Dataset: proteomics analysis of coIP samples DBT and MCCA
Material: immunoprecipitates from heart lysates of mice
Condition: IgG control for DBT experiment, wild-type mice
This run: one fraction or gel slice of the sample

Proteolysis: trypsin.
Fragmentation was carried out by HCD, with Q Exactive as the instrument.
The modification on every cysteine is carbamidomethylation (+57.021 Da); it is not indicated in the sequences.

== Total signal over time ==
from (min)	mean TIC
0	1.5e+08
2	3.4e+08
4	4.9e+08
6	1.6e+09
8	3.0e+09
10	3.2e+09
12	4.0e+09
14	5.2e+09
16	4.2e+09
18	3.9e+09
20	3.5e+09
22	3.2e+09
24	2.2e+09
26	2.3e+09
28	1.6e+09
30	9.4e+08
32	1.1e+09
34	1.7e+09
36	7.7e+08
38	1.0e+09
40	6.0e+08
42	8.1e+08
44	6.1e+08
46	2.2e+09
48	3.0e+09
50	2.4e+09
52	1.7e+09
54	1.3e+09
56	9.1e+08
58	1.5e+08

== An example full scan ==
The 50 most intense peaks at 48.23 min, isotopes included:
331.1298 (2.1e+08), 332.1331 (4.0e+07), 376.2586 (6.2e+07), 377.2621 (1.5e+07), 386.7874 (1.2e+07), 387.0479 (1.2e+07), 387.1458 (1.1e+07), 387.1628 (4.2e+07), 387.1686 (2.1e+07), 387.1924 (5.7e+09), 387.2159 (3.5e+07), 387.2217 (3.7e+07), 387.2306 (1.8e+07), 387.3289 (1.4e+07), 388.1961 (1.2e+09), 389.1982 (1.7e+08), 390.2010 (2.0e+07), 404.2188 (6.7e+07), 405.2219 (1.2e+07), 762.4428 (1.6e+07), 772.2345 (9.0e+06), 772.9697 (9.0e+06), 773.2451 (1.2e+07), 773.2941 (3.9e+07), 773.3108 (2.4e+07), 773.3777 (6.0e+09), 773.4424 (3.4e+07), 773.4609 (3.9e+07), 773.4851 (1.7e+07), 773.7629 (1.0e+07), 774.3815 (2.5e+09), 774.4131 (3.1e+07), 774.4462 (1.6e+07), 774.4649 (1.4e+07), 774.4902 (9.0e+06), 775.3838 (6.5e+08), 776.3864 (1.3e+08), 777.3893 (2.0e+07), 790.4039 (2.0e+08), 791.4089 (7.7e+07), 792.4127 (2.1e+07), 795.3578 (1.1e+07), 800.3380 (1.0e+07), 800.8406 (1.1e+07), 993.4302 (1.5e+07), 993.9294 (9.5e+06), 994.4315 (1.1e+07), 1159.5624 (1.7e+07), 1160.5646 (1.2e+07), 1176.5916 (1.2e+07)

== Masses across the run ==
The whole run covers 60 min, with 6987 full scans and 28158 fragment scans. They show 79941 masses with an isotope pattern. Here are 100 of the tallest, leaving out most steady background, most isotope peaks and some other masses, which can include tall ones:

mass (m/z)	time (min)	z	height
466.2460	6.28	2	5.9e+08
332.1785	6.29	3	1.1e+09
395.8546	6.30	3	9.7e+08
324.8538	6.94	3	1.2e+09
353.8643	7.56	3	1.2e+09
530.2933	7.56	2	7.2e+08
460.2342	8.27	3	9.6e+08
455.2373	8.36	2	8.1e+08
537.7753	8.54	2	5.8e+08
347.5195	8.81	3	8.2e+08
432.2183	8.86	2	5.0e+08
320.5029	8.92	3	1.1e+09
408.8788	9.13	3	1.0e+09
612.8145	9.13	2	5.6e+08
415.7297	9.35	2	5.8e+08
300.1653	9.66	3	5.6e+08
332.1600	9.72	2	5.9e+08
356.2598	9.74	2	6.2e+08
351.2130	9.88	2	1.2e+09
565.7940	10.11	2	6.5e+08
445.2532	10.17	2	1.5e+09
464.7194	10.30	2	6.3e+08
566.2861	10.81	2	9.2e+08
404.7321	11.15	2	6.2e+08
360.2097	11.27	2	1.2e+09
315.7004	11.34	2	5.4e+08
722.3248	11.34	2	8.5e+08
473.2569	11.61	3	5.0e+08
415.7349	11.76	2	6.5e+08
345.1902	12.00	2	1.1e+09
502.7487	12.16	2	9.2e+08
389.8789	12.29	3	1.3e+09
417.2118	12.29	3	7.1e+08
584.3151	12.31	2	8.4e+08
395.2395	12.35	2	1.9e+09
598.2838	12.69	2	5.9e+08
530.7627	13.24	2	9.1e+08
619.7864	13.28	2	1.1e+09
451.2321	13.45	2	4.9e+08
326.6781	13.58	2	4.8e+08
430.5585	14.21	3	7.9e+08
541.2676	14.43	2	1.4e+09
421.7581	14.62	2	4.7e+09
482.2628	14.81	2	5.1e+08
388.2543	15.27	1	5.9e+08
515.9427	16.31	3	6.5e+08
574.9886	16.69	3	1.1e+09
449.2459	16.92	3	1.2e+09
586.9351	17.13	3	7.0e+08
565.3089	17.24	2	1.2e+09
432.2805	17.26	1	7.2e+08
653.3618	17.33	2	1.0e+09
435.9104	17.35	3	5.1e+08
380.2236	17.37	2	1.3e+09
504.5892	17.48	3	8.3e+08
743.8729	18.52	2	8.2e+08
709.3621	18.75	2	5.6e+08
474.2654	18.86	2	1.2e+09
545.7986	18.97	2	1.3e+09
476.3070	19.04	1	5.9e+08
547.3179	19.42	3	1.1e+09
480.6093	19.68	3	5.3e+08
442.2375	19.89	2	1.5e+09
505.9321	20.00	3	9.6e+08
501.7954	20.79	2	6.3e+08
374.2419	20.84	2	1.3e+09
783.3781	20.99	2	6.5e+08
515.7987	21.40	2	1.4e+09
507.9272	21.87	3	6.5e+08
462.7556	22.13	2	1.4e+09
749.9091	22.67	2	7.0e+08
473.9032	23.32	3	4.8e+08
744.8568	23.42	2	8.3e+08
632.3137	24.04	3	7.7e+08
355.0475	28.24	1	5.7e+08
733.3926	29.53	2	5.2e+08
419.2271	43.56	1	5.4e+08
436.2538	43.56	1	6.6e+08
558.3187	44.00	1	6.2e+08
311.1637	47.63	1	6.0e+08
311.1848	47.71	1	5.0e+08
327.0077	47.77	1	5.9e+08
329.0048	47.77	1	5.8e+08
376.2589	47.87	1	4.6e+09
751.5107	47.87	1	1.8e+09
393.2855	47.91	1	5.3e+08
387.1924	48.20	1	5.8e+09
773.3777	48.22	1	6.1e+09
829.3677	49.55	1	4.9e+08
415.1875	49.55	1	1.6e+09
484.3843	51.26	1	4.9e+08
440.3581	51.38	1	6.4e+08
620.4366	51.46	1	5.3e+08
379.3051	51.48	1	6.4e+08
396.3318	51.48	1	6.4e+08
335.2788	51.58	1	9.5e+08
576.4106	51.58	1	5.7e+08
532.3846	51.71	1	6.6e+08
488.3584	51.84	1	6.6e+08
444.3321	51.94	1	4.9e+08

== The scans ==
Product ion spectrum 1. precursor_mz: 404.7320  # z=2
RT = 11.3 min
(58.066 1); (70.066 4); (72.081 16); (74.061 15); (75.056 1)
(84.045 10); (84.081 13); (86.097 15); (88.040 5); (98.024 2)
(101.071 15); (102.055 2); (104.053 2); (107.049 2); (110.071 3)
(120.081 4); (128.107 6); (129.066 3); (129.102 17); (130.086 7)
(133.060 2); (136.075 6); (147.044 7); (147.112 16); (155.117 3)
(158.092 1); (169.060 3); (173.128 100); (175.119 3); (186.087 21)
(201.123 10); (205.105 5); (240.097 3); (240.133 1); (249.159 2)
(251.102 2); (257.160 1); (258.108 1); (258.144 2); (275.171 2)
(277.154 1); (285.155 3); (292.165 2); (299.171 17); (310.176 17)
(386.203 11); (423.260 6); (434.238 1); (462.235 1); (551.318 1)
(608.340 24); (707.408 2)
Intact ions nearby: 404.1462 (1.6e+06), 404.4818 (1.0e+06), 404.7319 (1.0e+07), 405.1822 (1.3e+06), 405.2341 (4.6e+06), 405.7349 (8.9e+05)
Call: TVGQLYK (99%)
Interpreted peaks: 72.081 Imm-V | 74.061 a(1) | 84.045 Imm-Q-NH3 | 84.081 Imm-K-NH3 | 86.097 Imm-L/I | 101.071 Imm-Q | 129.102 y(1)-H2O | 130.086 y(1)-NH3 | 136.075 Imm-Y | 147.112 y(1) | 158.092 internal GQ-CO | 173.128 a(2) | 186.087 internal GQ | 201.123 b(2) | 240.133 b(3)-H2O | 249.159 internal LY-CO | 258.144 b(3) | 277.154 internal LY | 285.155 internal VGQ | 292.165 y(2)-H2O | 299.171 internal GQL | 310.176 y(2) | 386.203 b(4) | 423.260 y(3) | 462.235 internal GQLY | 551.318 y(4) | 608.340 y(5) | 707.408 y(6)

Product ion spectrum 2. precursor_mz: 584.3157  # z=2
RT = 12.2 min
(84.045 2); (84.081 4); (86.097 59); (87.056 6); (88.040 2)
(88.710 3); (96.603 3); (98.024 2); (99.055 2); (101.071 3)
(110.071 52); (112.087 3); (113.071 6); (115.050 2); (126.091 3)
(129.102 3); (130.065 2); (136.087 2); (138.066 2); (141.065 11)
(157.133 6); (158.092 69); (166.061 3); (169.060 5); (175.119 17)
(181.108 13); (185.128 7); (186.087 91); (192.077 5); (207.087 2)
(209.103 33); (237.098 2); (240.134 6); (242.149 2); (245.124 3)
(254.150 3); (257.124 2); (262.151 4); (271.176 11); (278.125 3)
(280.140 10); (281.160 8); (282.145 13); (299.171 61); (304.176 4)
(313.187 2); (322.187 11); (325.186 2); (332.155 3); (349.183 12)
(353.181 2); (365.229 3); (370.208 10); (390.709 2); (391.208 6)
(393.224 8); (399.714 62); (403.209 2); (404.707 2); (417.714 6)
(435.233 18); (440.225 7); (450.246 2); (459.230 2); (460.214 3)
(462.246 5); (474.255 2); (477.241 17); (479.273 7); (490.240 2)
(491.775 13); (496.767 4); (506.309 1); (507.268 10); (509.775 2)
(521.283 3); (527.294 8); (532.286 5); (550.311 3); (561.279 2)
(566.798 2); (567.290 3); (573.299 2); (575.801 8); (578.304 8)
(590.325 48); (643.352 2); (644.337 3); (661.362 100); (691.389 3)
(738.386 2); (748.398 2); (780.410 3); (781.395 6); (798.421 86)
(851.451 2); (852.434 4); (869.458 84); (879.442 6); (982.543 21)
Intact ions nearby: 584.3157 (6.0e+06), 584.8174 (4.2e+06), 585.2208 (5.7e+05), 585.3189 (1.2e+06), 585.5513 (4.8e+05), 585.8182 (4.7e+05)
Call: NALAHALQSSR (99%)
Interpreted peaks: 84.045 Imm-Q-NH3 | 86.097 Imm-L/I | 87.056 a(1) | 101.071 Imm-Q | 110.071 Imm-H | 112.087 Imm-R-NH3 | 157.133 internal AL-CO | 158.092 a(2) | 169.060 b(2)-NH3 | 175.119 y(1) | 181.108 internal AH-CO | 185.128 internal AL | 186.087 b(2) | 209.103 internal AH | 242.149 internal LQ | 245.124 y(2)-NH3 | 262.151 y(2) | 271.176 a(3) | 280.140 internal AHA | 281.160 b(3)-H2O | 282.145 b(3)-NH3 | 299.171 b(3) | 313.187 internal ALQ | 322.187 internal LAH | 332.155 y(3)-NH3 | 349.183 y(3) | 353.181 b(4)-NH3 | 370.208 b(4) | 390.709 y(7)-H2O^2 | 393.224 internal ALAH | 399.714 y(7)^2 | 435.233 y(8)^2 | 450.246 internal HALQ | 459.230 y(4)-H2O | 460.214 y(4)-NH3 | 477.241 y(4) | 479.273 a(5) | 490.240 b(5)-NH3 | 491.775 y(9)^2 | 507.268 b(5) | 527.294 y(10)^2 | 550.311 a(6) | 561.279 b(6)-NH3 | 573.299 y(5)-NH3 | 575.801 p-NH3^2 | 578.304 b(6) | 590.325 y(5) | 643.352 y(6)-H2O | 644.337 y(6)-NH3 | 661.362 y(6) | 691.389 b(7) | 780.410 y(7)-H2O | 781.395 y(7)-NH3 | 798.421 y(7) | 851.451 y(8)-H2O | 852.434 y(8)-NH3 | 869.458 y(8) | 982.543 y(9)

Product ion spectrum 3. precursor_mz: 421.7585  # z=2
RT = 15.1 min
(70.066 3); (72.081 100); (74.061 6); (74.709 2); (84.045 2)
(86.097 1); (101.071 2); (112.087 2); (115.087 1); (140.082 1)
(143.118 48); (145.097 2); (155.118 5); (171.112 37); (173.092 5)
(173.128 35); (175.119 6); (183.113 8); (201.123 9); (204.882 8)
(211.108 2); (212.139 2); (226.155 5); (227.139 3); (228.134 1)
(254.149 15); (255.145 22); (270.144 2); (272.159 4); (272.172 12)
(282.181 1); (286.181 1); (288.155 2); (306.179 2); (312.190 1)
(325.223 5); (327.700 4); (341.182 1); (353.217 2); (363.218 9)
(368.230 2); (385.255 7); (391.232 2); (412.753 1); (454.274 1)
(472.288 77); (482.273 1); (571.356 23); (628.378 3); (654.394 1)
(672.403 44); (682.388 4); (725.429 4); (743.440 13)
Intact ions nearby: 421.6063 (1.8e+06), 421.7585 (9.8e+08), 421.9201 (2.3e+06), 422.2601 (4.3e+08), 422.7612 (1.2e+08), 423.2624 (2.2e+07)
Call: VATVSLPR (99%)
Interpreted peaks: 70.066 Imm-P | 72.081 Imm-V | 74.061 Imm-T | 86.097 Imm-L/I | 112.087 Imm-R-NH3 | 143.118 a(2) | 145.097 internal AT-CO | 171.112 b(2) | 173.092 internal AT | 173.128 internal TV-CO | 175.119 y(1) | 183.113 internal TV-H2O | 201.123 internal TV | 228.134 y(4)-NH3^2 | 254.149 b(3)-H2O | 255.145 y(2)-NH3 | 270.144 internal TVS-H2O | 272.159 b(3) | 272.172 y(2) | 286.181 y(5)^2 | 288.155 internal TVS | 327.700 y(6)-H2O^2 | 353.217 b(4)-H2O | 363.218 y(7)-H2O^2 | 368.230 y(3)-NH3 | 385.255 y(3) | 412.753 p-H2O^2 | 454.274 y(4)-H2O | 472.288 y(4) | 654.394 y(6)-H2O | 672.403 y(6) | 725.429 y(7)-H2O | 743.440 y(7)

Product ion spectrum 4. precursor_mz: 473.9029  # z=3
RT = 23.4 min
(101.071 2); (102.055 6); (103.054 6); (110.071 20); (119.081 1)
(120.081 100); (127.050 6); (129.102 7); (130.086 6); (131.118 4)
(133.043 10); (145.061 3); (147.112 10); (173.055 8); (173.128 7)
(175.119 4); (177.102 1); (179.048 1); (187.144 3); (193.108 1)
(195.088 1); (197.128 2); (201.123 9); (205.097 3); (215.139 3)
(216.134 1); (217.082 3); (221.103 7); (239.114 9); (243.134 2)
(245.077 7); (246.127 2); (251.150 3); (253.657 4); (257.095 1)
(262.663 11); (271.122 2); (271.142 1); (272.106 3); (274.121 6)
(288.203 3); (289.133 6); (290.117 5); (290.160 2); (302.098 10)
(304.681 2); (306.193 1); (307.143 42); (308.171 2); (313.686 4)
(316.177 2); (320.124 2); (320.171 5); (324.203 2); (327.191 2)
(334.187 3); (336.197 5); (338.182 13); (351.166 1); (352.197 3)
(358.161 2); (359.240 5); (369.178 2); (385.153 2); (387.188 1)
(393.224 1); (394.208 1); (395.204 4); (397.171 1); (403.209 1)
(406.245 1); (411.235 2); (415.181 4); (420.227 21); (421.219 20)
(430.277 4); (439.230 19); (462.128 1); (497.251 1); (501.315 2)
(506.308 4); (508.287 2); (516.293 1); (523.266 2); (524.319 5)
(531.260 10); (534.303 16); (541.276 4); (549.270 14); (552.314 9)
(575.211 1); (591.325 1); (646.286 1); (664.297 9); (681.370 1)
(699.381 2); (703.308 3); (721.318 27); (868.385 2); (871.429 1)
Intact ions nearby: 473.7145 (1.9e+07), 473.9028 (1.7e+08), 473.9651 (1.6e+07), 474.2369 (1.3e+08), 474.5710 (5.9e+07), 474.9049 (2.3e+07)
Call: SLHTLFGDELCK (99%)
Interpreted peaks: 102.055 Imm-E | 110.071 Imm-H | 120.081 Imm-F | 129.102 y(1)-H2O | 130.086 y(1)-NH3 | 133.043 Imm-C(cam) | 145.061 internal GD-CO | 147.112 y(1) | 173.055 internal GD | 173.128 a(2) | 177.102 internal FG-CO | 187.144 internal TL-CO | 197.128 internal TL-H2O | 201.123 b(2) | 205.097 internal FG | 215.139 internal TL | 217.082 internal DE-CO | 221.103 internal HT-H2O | 239.114 internal HT | 243.134 internal EL | 245.077 internal DE | 246.127 internal LC-CO | 251.150 internal LH | 274.121 internal LC | 289.133 y(2)-H2O | 290.117 y(2)-NH3 | 302.098 internal GDE | 307.143 y(2) | 320.124 internal FGD | 320.171 b(3)-H2O | 334.187 internal LHT-H2O | 338.182 b(3) | 352.197 internal LHT | 358.161 internal DEL | 411.235 a(4) | 415.181 internal GDEL | 420.227 y(3) | 421.219 b(4)-H2O | 439.230 b(4) | 524.319 a(5) | 531.260 y(4)-H2O | 534.303 b(5)-H2O | 549.270 y(4) | 552.314 b(5) | 646.286 y(5)-H2O | 664.297 y(5) | 681.370 b(6)-H2O | 699.381 b(6) | 703.308 y(6)-H2O | 721.318 y(6) | 868.385 y(7) | 871.429 b(8)

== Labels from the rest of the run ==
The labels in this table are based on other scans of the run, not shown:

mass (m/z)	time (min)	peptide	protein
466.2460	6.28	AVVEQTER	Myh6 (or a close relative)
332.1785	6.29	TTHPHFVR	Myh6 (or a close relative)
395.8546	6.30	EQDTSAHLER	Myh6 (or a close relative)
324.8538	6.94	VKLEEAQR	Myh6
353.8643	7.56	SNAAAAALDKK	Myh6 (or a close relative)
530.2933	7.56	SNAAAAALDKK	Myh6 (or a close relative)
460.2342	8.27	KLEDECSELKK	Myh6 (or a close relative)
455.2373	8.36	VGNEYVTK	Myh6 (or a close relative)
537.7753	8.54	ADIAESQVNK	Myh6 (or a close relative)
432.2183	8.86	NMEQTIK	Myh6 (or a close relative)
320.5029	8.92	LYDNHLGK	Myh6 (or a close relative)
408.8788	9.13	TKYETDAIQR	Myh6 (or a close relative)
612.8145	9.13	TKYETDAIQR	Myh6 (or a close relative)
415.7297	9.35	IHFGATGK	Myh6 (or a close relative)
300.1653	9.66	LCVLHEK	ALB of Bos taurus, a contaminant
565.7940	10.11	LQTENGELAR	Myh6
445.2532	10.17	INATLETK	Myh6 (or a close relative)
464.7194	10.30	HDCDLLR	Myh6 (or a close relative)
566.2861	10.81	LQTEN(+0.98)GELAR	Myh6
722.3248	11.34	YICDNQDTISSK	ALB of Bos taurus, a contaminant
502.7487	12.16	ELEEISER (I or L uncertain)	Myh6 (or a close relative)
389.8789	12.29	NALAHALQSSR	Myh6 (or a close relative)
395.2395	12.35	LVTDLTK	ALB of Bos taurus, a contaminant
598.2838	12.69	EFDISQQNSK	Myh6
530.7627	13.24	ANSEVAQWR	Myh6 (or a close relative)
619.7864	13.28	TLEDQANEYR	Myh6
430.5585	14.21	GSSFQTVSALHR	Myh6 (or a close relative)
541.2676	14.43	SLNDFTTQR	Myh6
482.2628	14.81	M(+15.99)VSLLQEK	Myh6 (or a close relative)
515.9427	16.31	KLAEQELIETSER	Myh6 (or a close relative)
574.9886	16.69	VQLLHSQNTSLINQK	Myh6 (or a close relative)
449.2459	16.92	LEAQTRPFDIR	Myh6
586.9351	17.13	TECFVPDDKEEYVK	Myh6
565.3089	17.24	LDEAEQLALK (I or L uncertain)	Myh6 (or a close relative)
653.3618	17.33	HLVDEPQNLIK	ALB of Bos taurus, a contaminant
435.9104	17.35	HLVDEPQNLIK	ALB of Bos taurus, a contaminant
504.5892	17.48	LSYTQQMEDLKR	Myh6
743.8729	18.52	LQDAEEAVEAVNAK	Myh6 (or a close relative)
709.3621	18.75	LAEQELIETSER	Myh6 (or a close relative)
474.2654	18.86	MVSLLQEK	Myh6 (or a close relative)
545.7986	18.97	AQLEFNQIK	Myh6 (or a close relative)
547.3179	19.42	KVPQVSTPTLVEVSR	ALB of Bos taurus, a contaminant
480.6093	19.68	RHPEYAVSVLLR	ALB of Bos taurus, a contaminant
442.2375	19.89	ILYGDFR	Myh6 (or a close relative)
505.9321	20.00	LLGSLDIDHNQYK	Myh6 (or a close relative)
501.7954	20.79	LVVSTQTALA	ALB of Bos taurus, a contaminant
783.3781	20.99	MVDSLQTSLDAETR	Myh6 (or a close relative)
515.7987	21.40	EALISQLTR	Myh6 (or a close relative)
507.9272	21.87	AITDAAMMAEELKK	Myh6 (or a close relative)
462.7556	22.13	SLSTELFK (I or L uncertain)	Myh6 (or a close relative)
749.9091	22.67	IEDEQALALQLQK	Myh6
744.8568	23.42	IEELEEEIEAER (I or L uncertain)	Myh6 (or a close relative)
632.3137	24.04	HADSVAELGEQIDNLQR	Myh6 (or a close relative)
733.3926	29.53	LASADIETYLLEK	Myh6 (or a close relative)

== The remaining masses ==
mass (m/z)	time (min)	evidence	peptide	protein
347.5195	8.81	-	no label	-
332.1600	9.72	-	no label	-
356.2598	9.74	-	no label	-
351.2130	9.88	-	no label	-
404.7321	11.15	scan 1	TVGQLYK	Myh9 (or a close relative)
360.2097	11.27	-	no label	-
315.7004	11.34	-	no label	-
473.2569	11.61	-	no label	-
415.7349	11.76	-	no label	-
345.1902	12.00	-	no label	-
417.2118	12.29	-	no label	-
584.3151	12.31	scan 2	NALAHALQSSR	Myh6 (or a close relative)
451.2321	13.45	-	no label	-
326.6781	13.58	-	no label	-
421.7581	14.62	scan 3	VATVSLPR	Trypsin (P00761) of Sus scrofa, a contaminant
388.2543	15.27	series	likely an ethoxylated polymer, one of a series 44.026 Da apart in neutral mass	-
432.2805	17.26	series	likely an ethoxylated polymer, one of a series 44.026 Da apart in neutral mass	-
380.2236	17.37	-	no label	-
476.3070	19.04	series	likely an ethoxylated polymer, one of a series 44.026 Da apart in neutral mass	-
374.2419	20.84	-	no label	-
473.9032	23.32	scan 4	SLHTLFGDELCK	ALB of Bos taurus, a contaminant
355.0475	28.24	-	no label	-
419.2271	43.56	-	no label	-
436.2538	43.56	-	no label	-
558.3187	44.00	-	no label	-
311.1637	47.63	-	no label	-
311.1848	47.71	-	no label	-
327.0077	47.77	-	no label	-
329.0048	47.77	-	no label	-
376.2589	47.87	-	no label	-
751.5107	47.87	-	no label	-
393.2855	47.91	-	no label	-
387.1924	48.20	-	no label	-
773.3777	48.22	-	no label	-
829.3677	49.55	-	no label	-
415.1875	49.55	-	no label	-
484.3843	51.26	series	likely an ethoxylated polymer, one of a series 44.026 Da apart in neutral mass	-
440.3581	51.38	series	likely an ethoxylated polymer, one of a series 44.026 Da apart in neutral mass	-
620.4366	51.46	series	likely an ethoxylated polymer, one of a series 44.026 Da apart in neutral mass	-
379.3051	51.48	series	likely an ethoxylated polymer, one of a series 44.026 Da apart in neutral mass	-
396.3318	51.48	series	likely an ethoxylated polymer, one of a series 44.026 Da apart in neutral mass	-
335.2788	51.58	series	likely an ethoxylated polymer, one of a series 44.026 Da apart in neutral mass	-
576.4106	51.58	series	likely an ethoxylated polymer, one of a series 44.026 Da apart in neutral mass	-
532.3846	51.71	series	likely an ethoxylated polymer, one of a series 44.026 Da apart in neutral mass	-
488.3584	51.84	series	likely an ethoxylated polymer, one of a series 44.026 Da apart in neutral mass	-
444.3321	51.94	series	likely an ethoxylated polymer, one of a series 44.026 Da apart in neutral mass	-

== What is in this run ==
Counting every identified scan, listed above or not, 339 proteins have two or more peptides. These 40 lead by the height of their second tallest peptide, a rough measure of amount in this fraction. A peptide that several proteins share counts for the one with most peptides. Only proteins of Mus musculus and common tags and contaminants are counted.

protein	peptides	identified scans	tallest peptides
Myosin-6 (Myh6, Q02566)	238	1552	1.5e+09 1.5e+09 1.4e+09
Albumin (ALB, P02769, Bos taurus), a common contaminant	68	342	1.9e+09 1.4e+09 1.3e+09
Myosin-9 (Myh9, Q8VDD5)	191	610	6.2e+08 4.2e+08 3.6e+08
Keratin, type II cytoskeletal 1 (KRT1, P04264, Homo sapiens), a common contaminant	44	110	2.7e+08 2.6e+08 2.5e+08
Keratin, type I cytoskeletal 10 (KRT10, P13645, Homo sapiens), a common contaminant	36	81	2.9e+08 2.1e+08 1.9e+08
Myosin-11 (Myh11, O08638)	136	329	2.8e+08 2.0e+08 1.9e+08
Keratin, type I cytoskeletal 9 (KRT9, P35527, Homo sapiens), a common contaminant	30	51	3.4e+08 1.8e+08 6.6e+07
ATP-dependent RNA helicase A (Dhx9, O70133)	61	132	1.3e+08 1.2e+08 1.1e+08
ATP synthase F(1) complex subunit alpha, mitochondrial (Atp5f1a, Q03265)	31	55	1.3e+08 1.1e+08 9.1e+07
Keratin, type II cytoskeletal 2 epidermal (KRT2, P35908, Homo sapiens), a common contaminant	35	61	1.1e+08 9.8e+07 8.3e+07
ADP/ATP translocase 1 (Slc25a4, P48962)	20	35	2.3e+08 9.8e+07 8.9e+07
Trypsin (P00761, Sus scrofa), a common contaminant	4	45	4.7e+09 7.5e+07 2.6e+07
Sarcoplasmic/endoplasmic reticulum calcium ATPase 2 (Atp2a2, O55143)	44	92	7.8e+07 7.1e+07 6.2e+07
Glycogen debranching enzyme (Agl, F8VPN4)	84	137	7.7e+07 6.7e+07 6.5e+07
Collagen, type VI, alpha 3 (Col6a3, J3QQ16)	84	125	7.1e+07 5.8e+07 5.1e+07
Collagen alpha-1(VI) chain (Col6a1, Q04857)	24	34	4.9e+07 4.8e+07 3.7e+07
Actin, alpha skeletal muscle (Acta1, P68134) (or a close relative)	15	28	7.6e+07 4.3e+07 3.4e+07
ATP synthase F(1) complex catalytic subunit beta, mitochondrial (Atp5f1b, P56480)	21	40	4.0e+07 3.8e+07 2.9e+07
Collagen alpha-2(VI) chain (Col6a2, Q02788)	21	29	3.8e+07 3.7e+07 3.6e+07
Hemoglobin subunit alpha (Hba, P01942)	8	11	4.0e+07 3.6e+07 2.6e+07
Spectrin beta chain, non-erythrocytic 1 (Sptbn1, Q62261)	76	98	3.4e+07 3.0e+07 2.6e+07
Isocitrate dehydrogenase [NADP], mitochondrial (Idh2, P54071)	19	27	3.5e+07 2.9e+07 2.7e+07
Nidogen-1 (Nid1, P10493)	37	49	3.1e+07 2.8e+07 2.2e+07
Myomesin-1 (Myom1, Q62234)	69	88	3.2e+07 2.7e+07 2.5e+07
Hemoglobin subunit beta-1 (Hbb-b1, P02088)	13	22	2.8e+07 2.6e+07 2.1e+07
Titin (Ttn, A2ASS6)	384	416	3.2e+07 2.5e+07 2.5e+07
Myosin-binding protein C, cardiac-type (Mybpc3, O70468)	44	59	2.9e+07 2.5e+07 1.8e+07
Laminin subunit beta-2 (Lamb2, Q61292)	45	54	2.8e+07 2.4e+07 1.8e+07
Desmin (Des, P31001)	26	33	2.9e+07 2.4e+07 2.1e+07
Myomesin 2 (Myom2, Q14BI5)	59	74	2.6e+07 2.2e+07 2.2e+07
Carbamoyl-phosphate synthase [ammonia], mitochondrial (Cps1, Q8C196)	49	68	2.8e+07 2.2e+07 1.9e+07
Laminin subunit gamma-1 (Lamc1, P02468)	31	42	2.3e+07 2.2e+07 1.1e+07
Trifunctional enzyme subunit alpha, mitochondrial (Hadha, Q8BMS1)	25	31	2.3e+07 2.2e+07 2.2e+07
Keratin, type II cytoskeletal 5 (KRT5, P13647, Homo sapiens), a common contaminant	22	25	2.4e+07 2.2e+07 2.0e+07
Glyceraldehyde-3-phosphate dehydrogenase (Gapdh, P16858)	12	20	2.9e+07 2.2e+07 2.2e+07
Myosin-10 (Myh10, Q61879)	72	101	2.2e+07 2.1e+07 2.1e+07
Vinculin (Vcl, Q64727)	43	59	2.5e+07 2.1e+07 2.0e+07
3-ketoacyl-CoA thiolase, mitochondrial (Acaa2, Q8BWT1)	16	23	2.6e+07 2.1e+07 1.6e+07
Immunoglobulin heavy constant gamma 2A (Ighg2a, P01865) (or a close relative)	7	10	3.3e+07 2.1e+07 3.4e+06
Albumin (ALB, P02768, Homo sapiens), a common contaminant	3	5	2.6e+07 2.1e+07 7.0e+06